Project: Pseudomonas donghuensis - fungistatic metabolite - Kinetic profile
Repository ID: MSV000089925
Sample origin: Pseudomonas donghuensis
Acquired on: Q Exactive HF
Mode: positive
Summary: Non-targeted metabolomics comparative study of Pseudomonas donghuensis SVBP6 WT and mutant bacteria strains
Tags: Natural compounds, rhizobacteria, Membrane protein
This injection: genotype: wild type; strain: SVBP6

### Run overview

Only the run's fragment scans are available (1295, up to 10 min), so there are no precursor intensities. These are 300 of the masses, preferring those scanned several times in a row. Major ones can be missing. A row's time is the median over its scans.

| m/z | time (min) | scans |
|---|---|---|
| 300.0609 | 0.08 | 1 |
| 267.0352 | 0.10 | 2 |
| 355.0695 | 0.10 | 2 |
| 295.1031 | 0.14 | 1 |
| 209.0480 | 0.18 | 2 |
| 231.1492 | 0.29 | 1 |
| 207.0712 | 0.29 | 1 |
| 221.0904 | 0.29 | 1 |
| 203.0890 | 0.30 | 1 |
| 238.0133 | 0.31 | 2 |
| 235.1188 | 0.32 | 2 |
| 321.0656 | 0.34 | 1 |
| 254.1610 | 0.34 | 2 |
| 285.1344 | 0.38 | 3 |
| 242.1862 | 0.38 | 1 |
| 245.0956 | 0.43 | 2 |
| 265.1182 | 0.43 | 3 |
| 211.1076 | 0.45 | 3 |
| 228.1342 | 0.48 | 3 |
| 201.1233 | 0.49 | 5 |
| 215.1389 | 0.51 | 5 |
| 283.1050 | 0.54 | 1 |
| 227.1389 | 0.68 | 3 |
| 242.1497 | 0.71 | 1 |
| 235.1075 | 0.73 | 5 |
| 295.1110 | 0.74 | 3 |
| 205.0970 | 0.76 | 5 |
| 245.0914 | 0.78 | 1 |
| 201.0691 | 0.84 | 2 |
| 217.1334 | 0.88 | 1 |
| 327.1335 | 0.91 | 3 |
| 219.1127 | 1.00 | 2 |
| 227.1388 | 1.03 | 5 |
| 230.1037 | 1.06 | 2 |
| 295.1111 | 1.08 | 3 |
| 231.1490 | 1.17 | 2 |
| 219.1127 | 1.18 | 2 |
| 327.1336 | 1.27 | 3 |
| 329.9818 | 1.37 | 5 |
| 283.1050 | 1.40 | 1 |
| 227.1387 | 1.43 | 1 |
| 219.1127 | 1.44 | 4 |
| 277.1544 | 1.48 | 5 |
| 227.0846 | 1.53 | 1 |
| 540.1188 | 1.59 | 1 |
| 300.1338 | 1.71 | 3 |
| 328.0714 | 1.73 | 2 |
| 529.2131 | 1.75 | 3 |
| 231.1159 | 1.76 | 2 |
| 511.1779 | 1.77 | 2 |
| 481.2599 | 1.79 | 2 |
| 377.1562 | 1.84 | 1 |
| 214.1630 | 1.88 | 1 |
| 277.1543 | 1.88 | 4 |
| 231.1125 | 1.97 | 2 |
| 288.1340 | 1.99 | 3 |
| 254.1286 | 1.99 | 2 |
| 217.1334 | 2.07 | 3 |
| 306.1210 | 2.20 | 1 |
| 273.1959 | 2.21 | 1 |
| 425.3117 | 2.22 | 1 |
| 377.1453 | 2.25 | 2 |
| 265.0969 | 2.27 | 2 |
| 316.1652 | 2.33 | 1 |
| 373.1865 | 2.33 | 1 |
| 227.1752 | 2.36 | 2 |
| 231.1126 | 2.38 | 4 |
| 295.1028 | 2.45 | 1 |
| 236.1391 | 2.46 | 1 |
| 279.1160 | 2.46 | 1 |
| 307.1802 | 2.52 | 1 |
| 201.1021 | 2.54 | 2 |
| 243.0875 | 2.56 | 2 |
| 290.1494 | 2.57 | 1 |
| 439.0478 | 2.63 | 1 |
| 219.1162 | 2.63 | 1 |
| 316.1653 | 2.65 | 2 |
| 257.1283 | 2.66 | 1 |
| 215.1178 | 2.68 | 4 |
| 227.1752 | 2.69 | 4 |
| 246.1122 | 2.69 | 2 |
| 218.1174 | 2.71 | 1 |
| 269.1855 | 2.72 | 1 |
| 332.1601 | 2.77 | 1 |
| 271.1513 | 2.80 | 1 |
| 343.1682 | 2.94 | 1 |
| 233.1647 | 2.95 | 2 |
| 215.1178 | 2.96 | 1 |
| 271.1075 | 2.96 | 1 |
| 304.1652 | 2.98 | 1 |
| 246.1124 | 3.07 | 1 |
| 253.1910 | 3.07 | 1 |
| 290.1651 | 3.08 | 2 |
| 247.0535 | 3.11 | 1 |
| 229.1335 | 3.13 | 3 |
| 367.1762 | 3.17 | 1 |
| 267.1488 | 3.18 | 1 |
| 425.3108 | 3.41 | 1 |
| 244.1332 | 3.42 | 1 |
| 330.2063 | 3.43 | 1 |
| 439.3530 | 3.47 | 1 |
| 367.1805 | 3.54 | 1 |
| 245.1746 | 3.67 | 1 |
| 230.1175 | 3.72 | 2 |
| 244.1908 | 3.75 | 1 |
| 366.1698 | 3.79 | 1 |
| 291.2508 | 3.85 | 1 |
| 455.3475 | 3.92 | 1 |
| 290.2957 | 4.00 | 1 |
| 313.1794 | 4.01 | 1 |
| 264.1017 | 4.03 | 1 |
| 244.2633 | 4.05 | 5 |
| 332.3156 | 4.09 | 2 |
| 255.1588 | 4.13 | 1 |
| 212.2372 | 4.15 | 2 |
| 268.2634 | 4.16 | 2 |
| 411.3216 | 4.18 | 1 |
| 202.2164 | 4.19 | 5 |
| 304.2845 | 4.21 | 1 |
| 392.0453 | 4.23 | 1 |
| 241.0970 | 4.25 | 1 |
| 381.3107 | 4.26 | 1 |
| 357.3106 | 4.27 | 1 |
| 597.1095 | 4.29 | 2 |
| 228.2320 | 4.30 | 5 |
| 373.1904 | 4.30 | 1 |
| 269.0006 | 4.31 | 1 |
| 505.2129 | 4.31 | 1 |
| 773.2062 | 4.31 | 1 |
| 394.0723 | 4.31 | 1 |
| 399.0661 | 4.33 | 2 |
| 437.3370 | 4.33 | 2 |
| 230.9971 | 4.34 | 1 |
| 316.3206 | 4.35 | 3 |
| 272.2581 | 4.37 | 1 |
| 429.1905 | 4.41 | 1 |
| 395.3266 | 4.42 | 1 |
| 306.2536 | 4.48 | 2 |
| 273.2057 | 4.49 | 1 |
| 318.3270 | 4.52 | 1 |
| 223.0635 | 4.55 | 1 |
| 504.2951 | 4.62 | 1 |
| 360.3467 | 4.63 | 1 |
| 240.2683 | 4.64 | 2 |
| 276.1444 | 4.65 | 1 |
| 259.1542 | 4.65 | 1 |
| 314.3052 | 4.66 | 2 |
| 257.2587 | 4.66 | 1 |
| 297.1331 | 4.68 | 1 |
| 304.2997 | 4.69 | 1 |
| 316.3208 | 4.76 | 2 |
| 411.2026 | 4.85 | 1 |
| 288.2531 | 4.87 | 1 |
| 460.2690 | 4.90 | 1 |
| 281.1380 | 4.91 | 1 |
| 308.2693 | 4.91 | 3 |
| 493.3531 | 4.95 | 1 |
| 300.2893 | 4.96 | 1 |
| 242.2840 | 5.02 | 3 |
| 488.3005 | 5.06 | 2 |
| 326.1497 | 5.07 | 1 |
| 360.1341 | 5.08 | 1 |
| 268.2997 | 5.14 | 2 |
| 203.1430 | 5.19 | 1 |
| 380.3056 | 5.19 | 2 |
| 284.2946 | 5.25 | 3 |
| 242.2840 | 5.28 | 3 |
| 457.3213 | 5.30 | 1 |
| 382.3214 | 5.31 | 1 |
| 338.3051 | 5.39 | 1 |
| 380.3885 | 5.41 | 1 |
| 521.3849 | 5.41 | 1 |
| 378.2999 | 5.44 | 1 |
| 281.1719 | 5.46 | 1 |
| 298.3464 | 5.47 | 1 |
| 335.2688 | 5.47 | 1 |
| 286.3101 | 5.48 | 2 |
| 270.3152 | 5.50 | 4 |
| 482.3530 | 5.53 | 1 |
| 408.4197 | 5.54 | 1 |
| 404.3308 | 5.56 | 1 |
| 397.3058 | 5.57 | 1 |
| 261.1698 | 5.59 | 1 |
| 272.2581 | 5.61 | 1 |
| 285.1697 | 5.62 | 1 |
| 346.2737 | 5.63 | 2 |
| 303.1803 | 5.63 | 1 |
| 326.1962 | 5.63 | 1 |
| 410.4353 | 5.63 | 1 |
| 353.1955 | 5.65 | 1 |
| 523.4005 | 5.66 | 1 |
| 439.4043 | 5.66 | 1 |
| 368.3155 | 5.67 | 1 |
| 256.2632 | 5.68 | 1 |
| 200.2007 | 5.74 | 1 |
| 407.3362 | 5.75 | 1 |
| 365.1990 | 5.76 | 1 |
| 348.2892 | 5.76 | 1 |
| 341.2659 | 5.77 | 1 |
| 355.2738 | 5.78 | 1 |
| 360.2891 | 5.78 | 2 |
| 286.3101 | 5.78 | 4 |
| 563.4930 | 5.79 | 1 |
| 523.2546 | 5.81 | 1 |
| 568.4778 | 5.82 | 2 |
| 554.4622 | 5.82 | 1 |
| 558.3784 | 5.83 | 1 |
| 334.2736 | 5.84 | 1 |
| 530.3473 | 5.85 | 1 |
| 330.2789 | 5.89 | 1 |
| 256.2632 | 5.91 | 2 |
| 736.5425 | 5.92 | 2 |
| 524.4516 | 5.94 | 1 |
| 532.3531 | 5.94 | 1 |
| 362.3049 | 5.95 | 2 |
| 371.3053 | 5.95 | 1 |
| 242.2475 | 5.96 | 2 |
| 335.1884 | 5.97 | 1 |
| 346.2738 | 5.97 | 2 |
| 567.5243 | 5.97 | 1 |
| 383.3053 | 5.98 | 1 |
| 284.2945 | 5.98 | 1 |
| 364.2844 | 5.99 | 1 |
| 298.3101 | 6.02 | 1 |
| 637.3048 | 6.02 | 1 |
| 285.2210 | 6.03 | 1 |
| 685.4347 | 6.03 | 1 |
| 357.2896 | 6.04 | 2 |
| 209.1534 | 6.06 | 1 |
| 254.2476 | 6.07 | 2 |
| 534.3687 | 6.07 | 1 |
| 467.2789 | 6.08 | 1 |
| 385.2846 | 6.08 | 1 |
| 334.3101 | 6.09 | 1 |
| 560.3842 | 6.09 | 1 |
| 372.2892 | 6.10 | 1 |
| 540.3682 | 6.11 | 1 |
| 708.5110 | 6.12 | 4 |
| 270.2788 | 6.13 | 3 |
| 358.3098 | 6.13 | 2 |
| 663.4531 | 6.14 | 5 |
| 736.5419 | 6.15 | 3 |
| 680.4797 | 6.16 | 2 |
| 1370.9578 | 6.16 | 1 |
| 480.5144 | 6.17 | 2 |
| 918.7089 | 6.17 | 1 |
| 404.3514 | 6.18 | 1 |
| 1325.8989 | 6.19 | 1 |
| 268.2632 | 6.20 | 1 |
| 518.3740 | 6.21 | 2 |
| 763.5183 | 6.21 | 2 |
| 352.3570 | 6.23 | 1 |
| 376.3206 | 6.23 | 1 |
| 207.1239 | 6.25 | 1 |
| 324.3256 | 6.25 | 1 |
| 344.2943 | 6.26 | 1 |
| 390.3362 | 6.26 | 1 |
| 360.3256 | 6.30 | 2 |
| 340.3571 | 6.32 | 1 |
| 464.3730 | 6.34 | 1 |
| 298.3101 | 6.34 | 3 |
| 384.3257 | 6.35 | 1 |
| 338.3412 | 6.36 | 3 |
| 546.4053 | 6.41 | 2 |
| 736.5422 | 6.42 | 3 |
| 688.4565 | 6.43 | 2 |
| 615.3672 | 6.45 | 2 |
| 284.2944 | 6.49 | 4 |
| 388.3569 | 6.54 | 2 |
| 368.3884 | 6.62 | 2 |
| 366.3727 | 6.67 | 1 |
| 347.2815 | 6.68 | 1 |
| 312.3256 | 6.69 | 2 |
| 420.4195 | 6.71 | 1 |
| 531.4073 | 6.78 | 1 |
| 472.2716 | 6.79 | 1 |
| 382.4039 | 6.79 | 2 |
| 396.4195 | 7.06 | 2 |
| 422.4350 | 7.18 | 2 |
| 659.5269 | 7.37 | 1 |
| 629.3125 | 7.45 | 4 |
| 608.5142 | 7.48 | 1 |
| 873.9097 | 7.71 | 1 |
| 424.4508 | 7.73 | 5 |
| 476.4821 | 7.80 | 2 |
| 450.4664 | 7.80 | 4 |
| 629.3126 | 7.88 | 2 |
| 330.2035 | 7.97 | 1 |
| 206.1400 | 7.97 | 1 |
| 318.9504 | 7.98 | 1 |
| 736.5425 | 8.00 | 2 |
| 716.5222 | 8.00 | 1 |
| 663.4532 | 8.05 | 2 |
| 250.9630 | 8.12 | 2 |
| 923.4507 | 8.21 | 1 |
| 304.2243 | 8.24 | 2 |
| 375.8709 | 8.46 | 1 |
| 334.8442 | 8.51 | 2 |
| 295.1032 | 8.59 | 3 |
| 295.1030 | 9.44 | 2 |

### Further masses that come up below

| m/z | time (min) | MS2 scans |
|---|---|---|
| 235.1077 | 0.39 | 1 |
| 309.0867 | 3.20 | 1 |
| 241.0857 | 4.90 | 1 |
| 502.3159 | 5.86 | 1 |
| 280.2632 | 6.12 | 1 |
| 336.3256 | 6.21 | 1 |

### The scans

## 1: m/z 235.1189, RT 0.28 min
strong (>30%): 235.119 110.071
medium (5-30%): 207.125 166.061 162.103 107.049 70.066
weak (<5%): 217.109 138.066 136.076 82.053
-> Peaks explained: 110.071 C5H8N3+, 70.066 C4H8N+. Putatively Cyclo(his-pro) (C11H14N4O2, [M+H]+): O=C1NC(Cc2cnc[nH]2)C(=O)N2CCCC12 Stereochemistry is not determined. (Carboxylic acids and derivatives)

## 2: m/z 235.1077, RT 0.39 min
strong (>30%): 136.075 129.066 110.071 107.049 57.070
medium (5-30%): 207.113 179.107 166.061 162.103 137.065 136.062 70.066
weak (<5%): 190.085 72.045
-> Peaks explained: 179.107 C11H15O2+, 136.075 C8H10NO+, 129.066 C5H9N2O2+, 107.049 C7H7O+, 70.066 C4H8N+, 57.070 C4H9+. Tentatively cyclo(L-Tyr-Ala), CC1NC(=O)C(Cc2ccc(O)cc2)NC1=O or a related isomer (C12H14N2O3, [M+H]+). Class: Carboxylic acids and derivatives.

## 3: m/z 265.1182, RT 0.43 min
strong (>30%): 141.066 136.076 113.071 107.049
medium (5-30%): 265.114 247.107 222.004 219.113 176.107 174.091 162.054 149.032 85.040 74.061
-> Assigned product ions: 113.071 C5H9N2O+, 107.049 C7H7O+. Tentatively CC(O)C1NC(=O)C(Cc2ccc(O)cc2)NC1=O or a related isomer (C13H16N2O4, [M+H]+). Class: Carboxylic acids and derivatives.

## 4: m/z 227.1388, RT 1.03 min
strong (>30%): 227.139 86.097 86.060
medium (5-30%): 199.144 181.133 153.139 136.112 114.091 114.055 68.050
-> Fragments: 114.055 C5H8NO2+, 86.097 C5H12N+, 86.060 C4H8NO+. [M+H]+ of cyclo(L-Leu-L-4-Hyp) (C11H18N2O3); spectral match. CC(C)CC1NC(=O)C2CC(O)CN2C1=O A positional isomer or stereoisomer could give the same spectrum. Class: Organic acids and derivatives > Carboxylic acids and derivatives.

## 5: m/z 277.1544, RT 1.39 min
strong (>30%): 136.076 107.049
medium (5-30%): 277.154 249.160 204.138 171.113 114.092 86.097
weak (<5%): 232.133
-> [M+H]+ of Cyclo(Tyr-Leu) (C15H20N2O3); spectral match. CC(C)CC1NC(=O)C(Cc2ccc(O)cc2)NC1=O A positional isomer or stereoisomer could give the same spectrum. Compound class: Carboxylic acids and derivatives.

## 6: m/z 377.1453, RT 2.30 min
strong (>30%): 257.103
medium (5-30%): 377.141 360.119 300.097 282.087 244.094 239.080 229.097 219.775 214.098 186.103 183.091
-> Fragment formulas: 360.119 C17H18N3O6+, 282.087 C15H12N3O3+, 229.097 C13H13N2O2+, 186.103 C11H12N3+. Likely Riboflavin, Cc1cc2nc3c(=O)[nH]c(=O)nc-3n(CC(O)C(O)C(O)CO)c2cc1C (C17H20N4O6, [M+H]+). Class: Pteridines and derivatives.
Candidates for C17H20N4O6 [M+H]+, with the chance of each: Riboflavin, Cc1cc2nc3c(=O)[nH]c(=O)nc-3n(CC(O)C(O)C(O)CO)c2cc1C, p=0.81 | not listed, p=0.19

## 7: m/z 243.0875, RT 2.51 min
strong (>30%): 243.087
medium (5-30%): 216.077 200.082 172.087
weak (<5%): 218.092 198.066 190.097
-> Neutral losses: CHN (hydrogen cyanide) to 216.077. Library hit: lumichrome; C12H10N4O2; [M+H]+; c12nc3cc(C)c(C)cc3nc1nc(O)nc2O. Class: Organoheterocyclic compounds > Pteridines and derivatives.

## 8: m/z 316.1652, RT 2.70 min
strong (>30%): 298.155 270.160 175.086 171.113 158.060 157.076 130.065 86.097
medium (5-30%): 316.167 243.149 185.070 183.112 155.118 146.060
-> Fragments: 298.155 C17H20N3O2+, 270.160 C16H20N3O+, 175.086 C10H11N2O+, 171.113 C8H15N2O2+, 158.060 C10H8NO+, 157.076 C10H9N2+. Level 2: C17H21N3O3 | [M+H]+ | CC(C)CC1NC(=O)C2CC3(O)c4ccccc4NC3N2C1=O Regioisomers cannot be ruled out by MS2. Class: Organoheterocyclic compounds > Indoles and derivatives.

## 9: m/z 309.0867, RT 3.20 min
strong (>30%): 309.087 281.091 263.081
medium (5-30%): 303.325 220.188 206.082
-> Likely Flazin, O=C(O)c1cc2c([nH]c3ccccc32)c(-c2ccc(CO)o2)n1 (C17H12N2O4, [M+H]+).
Candidates for C17H12N2O4 [M+H]+, with the chance of each: Flazin, O=C(O)c1cc2c([nH]c3ccccc32)c(-c2ccc(CO)o2)n1, p=0.75 | not listed, p=0.25

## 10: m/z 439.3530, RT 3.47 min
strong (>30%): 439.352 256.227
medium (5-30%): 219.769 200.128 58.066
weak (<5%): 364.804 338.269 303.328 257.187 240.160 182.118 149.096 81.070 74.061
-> Assigned product ions: 256.227 C15H30NO2+, 200.128 C10H18NO3+, 58.066 C3H8N+. [M+H]+ of C25H46N2O4; best candidate, uncertain: CC1(C)CC2(CC(C)(C)N1)OC1(CCCCCCCCCCC1)N(CC(O)CO)C2=O. Class: Azaspirodecane derivatives.
Candidates for C25H46N2O4 [M+H]+, with the chance of each: CC1(C)CC2(CC(C)(C)N1)OC1(CCCCCCCCCCC1)N(CC(O)CO)C2=O, p=0.60 | not listed, p=0.40

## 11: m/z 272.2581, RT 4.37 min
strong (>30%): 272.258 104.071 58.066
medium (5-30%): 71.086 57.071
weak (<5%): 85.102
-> Peaks explained: 104.071 C4H10NO2+, 85.102 C6H13+, 71.086 C5H11+, 58.066 C3H8N+, 57.071 C4H9+. Likely 2-(Dodecyldimethylammonio)acetate, CCCCCCCCCCCC[N+](C)(C)CC(=O)[O-] or a close isomer (C16H33NO2, [M+H]+). Class: Carboxylic acids and derivatives.

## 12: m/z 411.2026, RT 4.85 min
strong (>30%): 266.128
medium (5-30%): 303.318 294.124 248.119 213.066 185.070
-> Assigned product ions: 266.128 C16H16N3O+, 213.066 C12H9N2O2+, 185.070 C11H9N2O+. Likely CC(C)C(NC(=O)C(NC(=O)c1cc2c(cn1)[nH]c1ccccc12)C(C)C)C(=O)O or a close isomer (C22H26N4O4, [M+H]+). Class: Carboxylic acids and derivatives.

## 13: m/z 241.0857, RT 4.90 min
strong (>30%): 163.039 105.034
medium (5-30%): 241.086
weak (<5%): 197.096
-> Fragment formulas: 197.096 C14H13O+, 163.039 C9H7O3+, 105.034 C7H5O+. [M+H]+ of C15H12O3; best candidate, uncertain: methyl 4-benzoylbenzoate, COC(=O)c1ccc(C(=O)c2ccccc2)cc1. Class: Benzene and substituted derivatives.
Candidates for C15H12O3 [M+H]+, with the chance of each: methyl 4-benzoylbenzoate, COC(=O)c1ccc(C(=O)c2ccccc2)cc1, p=0.51 | Cc1cc2ooc2c(C(=O)c2ccccc2)c1C, p=0.03 | not listed, p=0.46

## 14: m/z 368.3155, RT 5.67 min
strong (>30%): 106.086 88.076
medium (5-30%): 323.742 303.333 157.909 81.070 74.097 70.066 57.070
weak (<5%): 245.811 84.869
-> Assigned ions: 106.086 C4H12NO2+, 88.076 C4H10NO+, 74.097 C4H12N+, 70.066 C4H8N+. A weak lead: FA 18:2 amide of diethanolamine, C22H41NO3, [M+H]+.

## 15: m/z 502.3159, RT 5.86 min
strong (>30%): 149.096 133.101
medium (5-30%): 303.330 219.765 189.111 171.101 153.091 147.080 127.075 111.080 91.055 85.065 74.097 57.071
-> Assigned ions: 171.101 C9H15O3+, 149.096 C10H13O+, 133.101 C10H13+. Likely CCCc1ccc(C2OC(C(O)CO)C3OC(c4ccc(CCC)cc4)OC(CCC)C3O2)cc1 (C29H40O6, [M+NH4]+). Class: Benzene and substituted derivatives.
Candidates for C29H40O6 [M+NH4]+, with the chance of each: CCCc1ccc(C2OC(C(O)CO)C3OC(c4ccc(CCC)cc4)OC(CCC)C3O2)cc1, p=0.77 | not listed, p=0.23

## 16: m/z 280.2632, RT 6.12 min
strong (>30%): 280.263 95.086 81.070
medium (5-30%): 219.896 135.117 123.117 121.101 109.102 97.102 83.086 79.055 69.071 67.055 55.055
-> Fragments: 95.086 C7H11+, 81.070 C6H9+. A weak lead: FA 18:2 amide, C18H33NO, [M+H]+.

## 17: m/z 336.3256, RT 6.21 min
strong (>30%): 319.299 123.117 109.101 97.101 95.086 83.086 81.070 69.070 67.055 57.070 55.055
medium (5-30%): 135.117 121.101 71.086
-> Assigned product ions: 95.086 C7H11+, 83.086 C6H11+, 81.070 C6H9+, 69.070 C5H9+. A weak lead: FA 22:2 amide, C22H41NO, [M+H]+.

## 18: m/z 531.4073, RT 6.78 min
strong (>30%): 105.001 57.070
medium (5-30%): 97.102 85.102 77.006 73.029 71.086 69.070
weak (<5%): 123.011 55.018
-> Fragment formulas: 105.001 C3H5O2S+, 57.070 C4H9+. Likely CCCCCCCCCCCCOC(=O)CCSCCC(=O)OCCCCCCC(O)CCCCC or a close isomer (C30H58O5S, [M+H]+). Class: Carboxylic acids and derivatives.

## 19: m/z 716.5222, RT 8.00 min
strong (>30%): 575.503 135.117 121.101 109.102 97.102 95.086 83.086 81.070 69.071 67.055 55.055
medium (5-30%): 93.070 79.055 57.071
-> Fragments: 575.503 C37H67O4+, 95.086 C7H11+, 83.086 C6H11+, 81.070 C6H9+, 69.071 C5H9+, 67.055 C5H7+. Fragments are those of a phosphatidylethanolamine. Mass fits PE 34:2, C39H74NO8P, as [M+H]+. Only the total of carbons and double bonds is known.

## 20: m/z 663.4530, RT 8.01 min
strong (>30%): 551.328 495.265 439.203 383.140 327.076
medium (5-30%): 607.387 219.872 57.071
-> Fragment formulas: 495.265 C30H40O4P+, 439.203 C26H32O4P+. Likely Tris(2,4-di-tert-butylphenyl)phosphate, CC(C)(C)c1ccc(OP(=O)(Oc2ccc(C(C)(C)C)cc2C(C)(C)C)Oc2ccc(C(C)(C)C)cc2C(C)(C)C)c(C(C)(C)C)c1 or a close isomer (C42H63O4P, [M+H]+). Class: Organic phosphoric acids and derivatives.
Candidates for C42H63O4P [M+H]+, with the chance of each: Tris(2,4-di-tert-butylphenyl)phosphate, CC(C)(C)c1ccc(OP(=O)(Oc2ccc(C(C)(C)C)cc2C(C)(C)C)Oc2ccc(C(C)(C)C)cc2C(C)(C)C)c(C(C)(C)C)c1, p=0.31 | tris(3,5-ditert-butylphenyl) phosphate, CC(C)(C)c1cc(OP(=O)(Oc2cc(C(C)(C)C)cc(C(C)(C)C)c2)Oc2cc(C(C)(C)C)cc(C(C)(C)C)c2)cc(C(C)(C)C)c1, p=0.05 | tris[2-(2,4,4-trimethylpentan-2-yl)phenyl] phosphate, CC(C)(C)CC(C)(C)c1ccccc1OP(=O)(Oc1ccccc1C(C)(C)CC(C)(C)C)Oc1ccccc1C(C)(C)CC(C)(C)C, p=0.05 | not listed, p=0.59

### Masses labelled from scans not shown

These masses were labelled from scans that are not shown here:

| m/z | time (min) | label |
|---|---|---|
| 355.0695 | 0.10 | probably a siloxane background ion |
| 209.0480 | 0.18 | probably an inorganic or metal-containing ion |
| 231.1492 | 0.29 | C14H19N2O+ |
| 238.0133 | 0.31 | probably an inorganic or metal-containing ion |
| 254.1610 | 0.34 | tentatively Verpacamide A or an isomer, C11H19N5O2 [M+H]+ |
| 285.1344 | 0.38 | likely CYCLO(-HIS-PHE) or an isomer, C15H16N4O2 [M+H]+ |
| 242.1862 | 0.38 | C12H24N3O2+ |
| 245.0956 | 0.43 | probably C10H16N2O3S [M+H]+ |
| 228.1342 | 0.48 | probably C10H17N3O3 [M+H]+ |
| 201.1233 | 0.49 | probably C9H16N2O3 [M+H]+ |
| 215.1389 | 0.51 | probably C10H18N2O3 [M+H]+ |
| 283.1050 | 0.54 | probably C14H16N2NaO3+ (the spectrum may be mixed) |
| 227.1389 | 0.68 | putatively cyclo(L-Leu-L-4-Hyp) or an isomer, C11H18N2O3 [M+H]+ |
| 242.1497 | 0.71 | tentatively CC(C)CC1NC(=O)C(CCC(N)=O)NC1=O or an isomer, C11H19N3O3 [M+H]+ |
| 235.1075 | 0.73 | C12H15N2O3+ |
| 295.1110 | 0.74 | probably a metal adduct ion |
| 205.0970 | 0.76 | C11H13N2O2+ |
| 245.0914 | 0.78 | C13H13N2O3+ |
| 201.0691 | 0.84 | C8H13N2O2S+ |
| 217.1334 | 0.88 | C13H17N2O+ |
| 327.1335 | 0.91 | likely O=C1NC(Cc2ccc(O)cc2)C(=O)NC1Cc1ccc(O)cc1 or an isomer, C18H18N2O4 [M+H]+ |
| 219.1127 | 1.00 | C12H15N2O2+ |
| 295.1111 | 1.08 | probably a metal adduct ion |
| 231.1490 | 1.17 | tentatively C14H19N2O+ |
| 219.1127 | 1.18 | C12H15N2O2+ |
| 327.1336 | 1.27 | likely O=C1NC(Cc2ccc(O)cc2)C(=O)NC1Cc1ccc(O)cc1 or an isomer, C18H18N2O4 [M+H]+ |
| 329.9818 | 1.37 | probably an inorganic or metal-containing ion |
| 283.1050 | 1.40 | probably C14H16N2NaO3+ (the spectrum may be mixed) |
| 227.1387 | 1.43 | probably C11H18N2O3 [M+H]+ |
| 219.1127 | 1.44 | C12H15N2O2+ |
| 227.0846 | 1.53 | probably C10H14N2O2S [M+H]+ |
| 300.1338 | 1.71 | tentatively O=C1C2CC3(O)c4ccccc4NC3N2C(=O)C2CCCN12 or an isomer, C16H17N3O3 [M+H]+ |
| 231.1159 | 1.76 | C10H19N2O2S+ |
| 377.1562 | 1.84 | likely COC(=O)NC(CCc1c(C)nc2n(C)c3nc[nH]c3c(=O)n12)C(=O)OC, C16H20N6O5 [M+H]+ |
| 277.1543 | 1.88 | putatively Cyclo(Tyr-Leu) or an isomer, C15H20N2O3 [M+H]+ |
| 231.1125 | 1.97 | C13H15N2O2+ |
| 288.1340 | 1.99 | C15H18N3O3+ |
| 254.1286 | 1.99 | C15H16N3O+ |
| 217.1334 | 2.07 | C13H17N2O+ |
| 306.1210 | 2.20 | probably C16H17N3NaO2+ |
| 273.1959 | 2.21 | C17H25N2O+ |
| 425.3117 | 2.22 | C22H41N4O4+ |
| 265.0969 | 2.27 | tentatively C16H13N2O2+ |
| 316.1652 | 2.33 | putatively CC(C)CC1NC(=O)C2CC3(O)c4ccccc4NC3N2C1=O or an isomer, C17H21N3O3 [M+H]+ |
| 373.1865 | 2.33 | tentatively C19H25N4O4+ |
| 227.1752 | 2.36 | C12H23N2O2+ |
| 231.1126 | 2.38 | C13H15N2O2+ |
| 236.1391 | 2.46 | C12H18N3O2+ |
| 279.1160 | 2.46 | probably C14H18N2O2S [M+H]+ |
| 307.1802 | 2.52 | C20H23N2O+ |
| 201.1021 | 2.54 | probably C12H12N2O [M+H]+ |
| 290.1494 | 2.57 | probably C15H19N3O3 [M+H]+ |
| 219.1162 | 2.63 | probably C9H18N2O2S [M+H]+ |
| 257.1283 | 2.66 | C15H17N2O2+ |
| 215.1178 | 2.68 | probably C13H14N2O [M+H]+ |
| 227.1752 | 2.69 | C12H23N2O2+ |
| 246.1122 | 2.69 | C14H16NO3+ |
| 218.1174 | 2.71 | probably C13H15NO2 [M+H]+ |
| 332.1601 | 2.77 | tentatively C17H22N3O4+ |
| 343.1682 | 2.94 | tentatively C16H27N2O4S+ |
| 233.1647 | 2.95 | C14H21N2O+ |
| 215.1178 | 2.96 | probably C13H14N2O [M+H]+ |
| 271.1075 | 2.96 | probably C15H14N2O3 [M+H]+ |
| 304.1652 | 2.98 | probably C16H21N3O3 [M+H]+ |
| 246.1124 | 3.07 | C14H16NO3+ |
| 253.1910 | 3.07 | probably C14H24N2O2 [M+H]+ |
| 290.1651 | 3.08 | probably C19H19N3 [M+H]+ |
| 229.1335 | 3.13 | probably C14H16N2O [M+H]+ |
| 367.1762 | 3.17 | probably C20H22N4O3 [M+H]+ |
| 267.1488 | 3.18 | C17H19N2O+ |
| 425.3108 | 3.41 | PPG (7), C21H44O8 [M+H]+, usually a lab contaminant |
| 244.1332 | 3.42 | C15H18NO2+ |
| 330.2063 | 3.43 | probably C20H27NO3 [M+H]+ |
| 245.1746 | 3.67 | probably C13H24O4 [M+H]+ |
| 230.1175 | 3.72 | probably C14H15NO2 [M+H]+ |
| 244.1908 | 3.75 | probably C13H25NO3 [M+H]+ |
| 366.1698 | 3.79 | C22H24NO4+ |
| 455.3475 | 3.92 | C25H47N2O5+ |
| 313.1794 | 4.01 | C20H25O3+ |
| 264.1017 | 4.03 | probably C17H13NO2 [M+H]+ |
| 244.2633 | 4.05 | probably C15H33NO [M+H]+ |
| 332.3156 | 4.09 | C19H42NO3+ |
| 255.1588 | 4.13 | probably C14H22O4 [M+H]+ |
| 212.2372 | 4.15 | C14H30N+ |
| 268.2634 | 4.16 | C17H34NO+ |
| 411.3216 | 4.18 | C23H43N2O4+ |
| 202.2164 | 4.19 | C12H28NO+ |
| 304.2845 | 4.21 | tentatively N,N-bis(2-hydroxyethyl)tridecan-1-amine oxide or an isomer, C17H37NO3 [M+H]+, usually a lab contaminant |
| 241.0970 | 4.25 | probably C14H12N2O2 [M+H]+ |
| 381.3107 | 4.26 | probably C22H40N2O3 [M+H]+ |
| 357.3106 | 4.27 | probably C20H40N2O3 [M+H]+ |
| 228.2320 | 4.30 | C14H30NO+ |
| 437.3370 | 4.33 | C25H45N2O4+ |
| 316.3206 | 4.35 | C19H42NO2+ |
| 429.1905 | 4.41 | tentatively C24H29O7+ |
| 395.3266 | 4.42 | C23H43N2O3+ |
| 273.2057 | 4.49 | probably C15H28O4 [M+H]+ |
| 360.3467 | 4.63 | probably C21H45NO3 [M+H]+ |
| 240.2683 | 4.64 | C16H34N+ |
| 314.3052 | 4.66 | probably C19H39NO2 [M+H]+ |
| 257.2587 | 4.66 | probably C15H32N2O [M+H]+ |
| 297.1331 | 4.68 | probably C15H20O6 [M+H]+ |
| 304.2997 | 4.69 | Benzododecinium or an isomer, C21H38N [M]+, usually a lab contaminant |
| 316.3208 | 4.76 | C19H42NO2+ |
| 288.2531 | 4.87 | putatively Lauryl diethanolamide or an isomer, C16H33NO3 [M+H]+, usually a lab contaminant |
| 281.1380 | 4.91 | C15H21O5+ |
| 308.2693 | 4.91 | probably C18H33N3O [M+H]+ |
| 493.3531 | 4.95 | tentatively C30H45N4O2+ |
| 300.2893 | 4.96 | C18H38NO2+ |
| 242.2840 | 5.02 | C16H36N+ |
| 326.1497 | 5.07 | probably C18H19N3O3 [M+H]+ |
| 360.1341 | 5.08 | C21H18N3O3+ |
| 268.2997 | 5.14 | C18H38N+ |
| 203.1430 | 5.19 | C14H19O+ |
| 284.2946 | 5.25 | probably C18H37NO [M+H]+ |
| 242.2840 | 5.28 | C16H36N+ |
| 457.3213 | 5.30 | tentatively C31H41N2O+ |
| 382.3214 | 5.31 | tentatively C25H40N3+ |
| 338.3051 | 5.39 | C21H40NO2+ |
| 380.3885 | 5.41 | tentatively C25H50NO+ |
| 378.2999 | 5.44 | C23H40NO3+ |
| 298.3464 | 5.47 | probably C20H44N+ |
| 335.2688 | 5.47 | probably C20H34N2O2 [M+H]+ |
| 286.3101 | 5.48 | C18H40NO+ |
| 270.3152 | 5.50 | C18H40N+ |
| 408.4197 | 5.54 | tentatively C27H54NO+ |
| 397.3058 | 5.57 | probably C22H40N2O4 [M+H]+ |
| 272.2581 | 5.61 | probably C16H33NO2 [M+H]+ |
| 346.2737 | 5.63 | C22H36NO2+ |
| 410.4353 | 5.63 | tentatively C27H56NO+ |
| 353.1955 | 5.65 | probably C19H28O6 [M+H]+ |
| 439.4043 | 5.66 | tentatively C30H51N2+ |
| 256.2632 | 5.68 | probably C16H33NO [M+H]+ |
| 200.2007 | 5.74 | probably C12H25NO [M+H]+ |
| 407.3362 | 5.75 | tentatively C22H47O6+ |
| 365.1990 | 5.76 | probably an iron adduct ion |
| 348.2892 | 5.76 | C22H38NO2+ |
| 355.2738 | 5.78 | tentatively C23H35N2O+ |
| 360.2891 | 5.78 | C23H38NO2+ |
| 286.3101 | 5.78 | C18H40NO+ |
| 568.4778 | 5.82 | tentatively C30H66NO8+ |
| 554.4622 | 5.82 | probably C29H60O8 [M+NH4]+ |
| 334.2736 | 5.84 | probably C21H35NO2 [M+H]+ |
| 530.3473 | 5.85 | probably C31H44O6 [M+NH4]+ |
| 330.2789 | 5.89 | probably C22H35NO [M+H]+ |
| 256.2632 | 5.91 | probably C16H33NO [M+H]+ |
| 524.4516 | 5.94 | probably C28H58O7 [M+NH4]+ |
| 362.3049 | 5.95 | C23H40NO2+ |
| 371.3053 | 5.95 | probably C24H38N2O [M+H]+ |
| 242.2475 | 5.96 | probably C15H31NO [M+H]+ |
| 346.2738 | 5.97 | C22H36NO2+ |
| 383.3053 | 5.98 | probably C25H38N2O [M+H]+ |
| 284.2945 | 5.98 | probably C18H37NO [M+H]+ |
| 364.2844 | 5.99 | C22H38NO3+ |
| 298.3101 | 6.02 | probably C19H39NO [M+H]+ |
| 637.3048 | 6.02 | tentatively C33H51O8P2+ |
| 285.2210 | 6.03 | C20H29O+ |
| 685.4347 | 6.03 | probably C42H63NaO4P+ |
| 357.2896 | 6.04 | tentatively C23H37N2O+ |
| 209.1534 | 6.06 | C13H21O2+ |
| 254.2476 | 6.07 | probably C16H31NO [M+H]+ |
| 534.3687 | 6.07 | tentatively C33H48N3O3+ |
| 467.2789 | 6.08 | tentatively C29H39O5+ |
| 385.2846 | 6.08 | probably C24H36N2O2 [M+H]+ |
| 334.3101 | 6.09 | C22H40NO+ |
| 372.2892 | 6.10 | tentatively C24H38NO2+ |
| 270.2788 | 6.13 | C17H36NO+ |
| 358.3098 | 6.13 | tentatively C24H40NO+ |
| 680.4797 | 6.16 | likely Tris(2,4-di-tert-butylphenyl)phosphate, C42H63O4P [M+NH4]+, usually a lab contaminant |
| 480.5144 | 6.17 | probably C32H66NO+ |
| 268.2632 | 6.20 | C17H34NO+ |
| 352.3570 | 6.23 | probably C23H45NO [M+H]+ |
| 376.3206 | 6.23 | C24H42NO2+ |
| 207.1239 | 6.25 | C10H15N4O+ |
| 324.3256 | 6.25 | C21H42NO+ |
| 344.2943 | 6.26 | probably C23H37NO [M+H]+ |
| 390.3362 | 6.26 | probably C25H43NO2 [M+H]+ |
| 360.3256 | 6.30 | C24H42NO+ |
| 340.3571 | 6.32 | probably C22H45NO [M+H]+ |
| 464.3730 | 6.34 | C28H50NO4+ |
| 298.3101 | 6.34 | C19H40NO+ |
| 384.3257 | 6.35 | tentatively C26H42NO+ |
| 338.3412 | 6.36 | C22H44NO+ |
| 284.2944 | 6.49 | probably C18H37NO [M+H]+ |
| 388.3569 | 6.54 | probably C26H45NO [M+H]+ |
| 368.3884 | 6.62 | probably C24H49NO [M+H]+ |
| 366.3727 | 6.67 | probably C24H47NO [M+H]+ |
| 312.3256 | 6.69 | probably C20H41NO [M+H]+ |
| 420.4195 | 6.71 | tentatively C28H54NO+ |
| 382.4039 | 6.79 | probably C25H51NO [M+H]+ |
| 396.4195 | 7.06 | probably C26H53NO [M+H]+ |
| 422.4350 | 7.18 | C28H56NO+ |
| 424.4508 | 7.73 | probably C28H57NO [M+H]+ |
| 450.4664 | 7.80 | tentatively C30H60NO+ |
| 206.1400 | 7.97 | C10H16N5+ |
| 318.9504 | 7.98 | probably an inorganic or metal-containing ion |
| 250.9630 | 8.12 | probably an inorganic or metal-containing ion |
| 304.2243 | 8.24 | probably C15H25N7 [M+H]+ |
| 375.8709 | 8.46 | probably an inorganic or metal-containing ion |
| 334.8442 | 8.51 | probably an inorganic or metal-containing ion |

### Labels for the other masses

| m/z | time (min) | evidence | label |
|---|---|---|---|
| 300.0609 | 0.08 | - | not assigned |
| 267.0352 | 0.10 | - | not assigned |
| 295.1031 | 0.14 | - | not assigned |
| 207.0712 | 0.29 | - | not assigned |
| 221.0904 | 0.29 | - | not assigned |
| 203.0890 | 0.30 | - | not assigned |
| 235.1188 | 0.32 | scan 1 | putatively Cyclo(his-pro), C11H14N4O2 [M+H]+ |
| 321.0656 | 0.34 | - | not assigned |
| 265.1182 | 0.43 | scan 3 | tentatively CC(O)C1NC(=O)C(Cc2ccc(O)cc2)NC1=O or an isomer, C13H16N2O4 [M+H]+ |
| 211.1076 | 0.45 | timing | probably [M+H-NH3]+ of the molecule that gives 228.1342 (C10H17N3O3) |
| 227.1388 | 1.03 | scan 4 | putatively cyclo(L-Leu-L-4-Hyp) or an isomer, C11H18N2O3 [M+H]+ |
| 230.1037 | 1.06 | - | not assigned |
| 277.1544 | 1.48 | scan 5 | putatively Cyclo(Tyr-Leu) or an isomer, C15H20N2O3 [M+H]+ |
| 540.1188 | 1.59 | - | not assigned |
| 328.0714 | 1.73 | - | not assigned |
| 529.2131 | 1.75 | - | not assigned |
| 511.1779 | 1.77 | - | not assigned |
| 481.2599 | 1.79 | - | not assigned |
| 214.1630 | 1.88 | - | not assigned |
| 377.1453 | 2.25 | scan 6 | likely Riboflavin, C17H20N4O6 [M+H]+ |
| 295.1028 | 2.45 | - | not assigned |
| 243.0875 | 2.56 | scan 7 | putatively lumichrome, C12H10N4O2 [M+H]+ |
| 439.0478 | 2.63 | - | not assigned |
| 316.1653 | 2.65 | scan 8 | putatively CC(C)CC1NC(=O)C2CC3(O)c4ccccc4NC3N2C1=O or an isomer, C17H21N3O3 [M+H]+ |
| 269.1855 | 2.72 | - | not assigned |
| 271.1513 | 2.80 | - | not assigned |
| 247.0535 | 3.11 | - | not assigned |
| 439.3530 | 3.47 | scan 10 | tentatively CC1(C)CC2(CC(C)(C)N1)OC1(CCCCCCCCCCC1)N(CC(O)CO)C2=O, C25H46N2O4 [M+H]+, usually a lab contaminant |
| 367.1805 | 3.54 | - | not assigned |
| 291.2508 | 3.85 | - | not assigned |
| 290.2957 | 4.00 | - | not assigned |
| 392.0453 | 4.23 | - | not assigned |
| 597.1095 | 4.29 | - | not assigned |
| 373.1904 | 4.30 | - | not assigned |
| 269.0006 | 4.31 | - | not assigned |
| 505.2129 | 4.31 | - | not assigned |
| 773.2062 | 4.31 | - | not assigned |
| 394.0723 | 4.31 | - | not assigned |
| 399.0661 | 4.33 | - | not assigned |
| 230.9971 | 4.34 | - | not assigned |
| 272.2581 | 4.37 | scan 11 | likely 2-(Dodecyldimethylammonio)acetate or an isomer, C16H33NO2 [M+H]+, usually a lab contaminant |
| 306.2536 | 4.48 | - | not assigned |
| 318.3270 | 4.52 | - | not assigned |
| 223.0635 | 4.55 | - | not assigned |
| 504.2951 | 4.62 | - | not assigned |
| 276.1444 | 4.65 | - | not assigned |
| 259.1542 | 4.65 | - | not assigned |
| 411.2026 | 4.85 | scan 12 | likely CC(C)C(NC(=O)C(NC(=O)c1cc2c(cn1)[nH]c1ccccc12)C(C)C)C(=O)O or an isomer, C22H26N4O4 [M+H]+ |
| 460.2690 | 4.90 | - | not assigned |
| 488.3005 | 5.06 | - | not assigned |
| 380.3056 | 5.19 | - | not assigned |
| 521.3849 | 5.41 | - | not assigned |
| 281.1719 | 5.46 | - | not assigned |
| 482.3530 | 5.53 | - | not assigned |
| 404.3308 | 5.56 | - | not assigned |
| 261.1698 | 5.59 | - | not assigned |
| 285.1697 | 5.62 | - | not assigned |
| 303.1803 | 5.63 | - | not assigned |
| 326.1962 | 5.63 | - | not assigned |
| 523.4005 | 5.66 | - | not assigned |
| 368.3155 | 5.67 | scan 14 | tentatively FA 18:2 amide of diethanolamine, C22H41NO3 [M+H]+, usually a lab contaminant |
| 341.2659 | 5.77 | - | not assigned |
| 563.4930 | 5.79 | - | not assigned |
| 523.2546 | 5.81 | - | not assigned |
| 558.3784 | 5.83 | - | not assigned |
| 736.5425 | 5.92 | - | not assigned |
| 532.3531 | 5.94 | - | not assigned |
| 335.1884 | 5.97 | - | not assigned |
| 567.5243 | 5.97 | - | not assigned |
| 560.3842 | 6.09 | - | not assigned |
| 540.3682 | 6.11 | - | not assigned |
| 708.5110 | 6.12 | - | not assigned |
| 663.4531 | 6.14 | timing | probably [M+H]+ of the molecule that gives 680.4797 (likely Tris(2,4-di-tert-butylphenyl)phosphate), usually a lab contaminant |
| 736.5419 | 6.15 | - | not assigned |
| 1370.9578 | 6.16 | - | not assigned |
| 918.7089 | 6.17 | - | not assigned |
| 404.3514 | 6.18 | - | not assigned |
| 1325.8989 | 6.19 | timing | probably [2M+H]+ of the molecule that gives 680.4797 (likely Tris(2,4-di-tert-butylphenyl)phosphate), usually a lab contaminant |
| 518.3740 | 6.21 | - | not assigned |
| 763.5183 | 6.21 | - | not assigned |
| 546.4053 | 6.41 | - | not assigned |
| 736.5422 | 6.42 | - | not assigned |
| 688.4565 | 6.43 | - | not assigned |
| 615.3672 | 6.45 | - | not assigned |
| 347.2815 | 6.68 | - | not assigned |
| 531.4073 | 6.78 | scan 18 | likely CCCCCCCCCCCCOC(=O)CCSCCC(=O)OCCCCCCC(O)CCCCC or an isomer, C30H58O5S [M+H]+, usually a lab contaminant |
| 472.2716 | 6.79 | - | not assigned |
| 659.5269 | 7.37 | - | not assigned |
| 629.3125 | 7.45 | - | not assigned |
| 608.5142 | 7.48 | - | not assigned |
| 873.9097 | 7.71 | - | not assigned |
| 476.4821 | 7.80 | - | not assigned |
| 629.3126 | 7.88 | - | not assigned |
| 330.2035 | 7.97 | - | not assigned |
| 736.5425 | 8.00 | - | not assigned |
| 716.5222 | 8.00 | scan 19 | PE 34:2, C39H74NO8P [M+H]+ |
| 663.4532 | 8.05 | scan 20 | likely Tris(2,4-di-tert-butylphenyl)phosphate or an isomer, C42H63O4P [M+H]+, usually a lab contaminant |
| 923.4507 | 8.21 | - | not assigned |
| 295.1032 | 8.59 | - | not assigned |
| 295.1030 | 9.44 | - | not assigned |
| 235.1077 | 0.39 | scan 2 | tentatively cyclo(L-Tyr-Ala) or an isomer, C12H14N2O3 [M+H]+ |
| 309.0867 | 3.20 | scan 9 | likely Flazin, C17H12N2O4 [M+H]+ |
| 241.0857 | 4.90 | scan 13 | tentatively methyl 4-benzoylbenzoate, C15H12O3 [M+H]+, usually a lab contaminant |
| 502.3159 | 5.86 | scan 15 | likely CCCc1ccc(C2OC(C(O)CO)C3OC(c4ccc(CCC)cc4)OC(CCC)C3O2)cc1, C29H40O6 [M+NH4]+ |
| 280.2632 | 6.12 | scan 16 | tentatively FA 18:2 amide, C18H33NO [M+H]+ |
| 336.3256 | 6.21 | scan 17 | tentatively FA 22:2 amide, C22H41NO [M+H]+, usually a lab contaminant |

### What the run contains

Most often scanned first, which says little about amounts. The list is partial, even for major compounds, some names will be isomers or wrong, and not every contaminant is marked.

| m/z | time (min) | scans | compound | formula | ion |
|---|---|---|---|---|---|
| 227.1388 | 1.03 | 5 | putatively cyclo(L-Leu-L-4-Hyp) or an isomer | C11H18N2O3 | [M+H]+ |
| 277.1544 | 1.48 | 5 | putatively Cyclo(Tyr-Leu) or an isomer | C15H20N2O3 | [M+H]+ |
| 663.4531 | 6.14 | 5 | likely Tris(2,4-di-tert-butylphenyl)phosphate, usually a lab contaminant | C42H63O4P | probably [M+H]+ |
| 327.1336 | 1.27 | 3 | likely O=C1NC(Cc2ccc(O)cc2)C(=O)NC1Cc1ccc(O)cc1 or an isomer | C18H18N2O4 | [M+H]+ |
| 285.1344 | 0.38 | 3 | likely CYCLO(-HIS-PHE) or an isomer | C15H16N4O2 | [M+H]+ |
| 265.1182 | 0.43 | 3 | tentatively CC(O)C1NC(=O)C(Cc2ccc(O)cc2)NC1=O or an isomer | C13H16N2O4 | [M+H]+ |
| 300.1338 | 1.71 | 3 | tentatively O=C1C2CC3(O)c4ccccc4NC3N2C(=O)C2CCCN12 or an isomer | C16H17N3O3 | [M+H]+ |
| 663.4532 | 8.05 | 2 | likely Tris(2,4-di-tert-butylphenyl)phosphate or an isomer, usually a lab contaminant | C42H63O4P | [M+H]+ |
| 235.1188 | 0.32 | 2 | putatively Cyclo(his-pro) | C11H14N4O2 | [M+H]+ |
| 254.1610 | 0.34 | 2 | tentatively Verpacamide A or an isomer | C11H19N5O2 | [M+H]+ |
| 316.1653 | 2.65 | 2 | putatively CC(C)CC1NC(=O)C2CC3(O)c4ccccc4NC3N2C1=O or an isomer | C17H21N3O3 | [M+H]+ |
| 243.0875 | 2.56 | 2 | putatively lumichrome | C12H10N4O2 | [M+H]+ |
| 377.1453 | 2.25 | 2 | likely Riboflavin | C17H20N4O6 | [M+H]+ |
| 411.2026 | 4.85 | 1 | likely CC(C)C(NC(=O)C(NC(=O)c1cc2c(cn1)[nH]c1ccccc12)C(C)C)C(=O)O or an isomer | C22H26N4O4 | [M+H]+ |
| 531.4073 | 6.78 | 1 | likely CCCCCCCCCCCCOC(=O)CCSCCC(=O)OCCCCCCC(O)CCCCC or an isomer, usually a lab contaminant | C30H58O5S | [M+H]+ |
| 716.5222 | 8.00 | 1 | PE 34:2 | C39H74NO8P | [M+H]+ |
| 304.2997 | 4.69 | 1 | Benzododecinium or an isomer, usually a lab contaminant | C21H38N | [M]+ |
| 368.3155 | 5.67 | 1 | tentatively FA 18:2 amide of diethanolamine, usually a lab contaminant | C22H41NO3 | [M+H]+ |
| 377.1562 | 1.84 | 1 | likely COC(=O)NC(CCc1c(C)nc2n(C)c3nc[nH]c3c(=O)n12)C(=O)OC | C16H20N6O5 | [M+H]+ |
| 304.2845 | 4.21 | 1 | tentatively N,N-bis(2-hydroxyethyl)tridecan-1-amine oxide or an isomer, usually a lab contaminant | C17H37NO3 | [M+H]+ |
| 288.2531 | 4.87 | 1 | putatively Lauryl diethanolamide or an isomer, usually a lab contaminant | C16H33NO3 | [M+H]+ |
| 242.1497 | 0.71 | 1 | tentatively CC(C)CC1NC(=O)C(CCC(N)=O)NC1=O or an isomer | C11H19N3O3 | [M+H]+ |
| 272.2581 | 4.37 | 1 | likely 2-(Dodecyldimethylammonio)acetate or an isomer, usually a lab contaminant | C16H33NO2 | [M+H]+ |
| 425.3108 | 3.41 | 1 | PPG (7), usually a lab contaminant | C21H44O8 | [M+H]+ |
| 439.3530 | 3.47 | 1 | tentatively CC1(C)CC2(CC(C)(C)N1)OC1(CCCCCCCCCCC1)N(CC(O)CO)C2=O, usually a lab contaminant | C25H46N2O4 | [M+H]+ |
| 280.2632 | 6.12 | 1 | tentatively FA 18:2 amide | C18H33NO | [M+H]+ |
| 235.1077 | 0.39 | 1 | tentatively cyclo(L-Tyr-Ala) or an isomer | C12H14N2O3 | [M+H]+ |
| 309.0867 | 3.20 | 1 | likely Flazin | C17H12N2O4 | [M+H]+ |
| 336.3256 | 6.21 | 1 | tentatively FA 22:2 amide, usually a lab contaminant | C22H41NO | [M+H]+ |
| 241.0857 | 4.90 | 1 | tentatively methyl 4-benzoylbenzoate, usually a lab contaminant | C15H12O3 | [M+H]+ |
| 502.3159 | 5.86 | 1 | likely CCCc1ccc(C2OC(C(O)CO)C3OC(c4ccc(CCC)cc4)OC(CCC)C3O2)cc1 | C29H40O6 | [M+NH4]+ |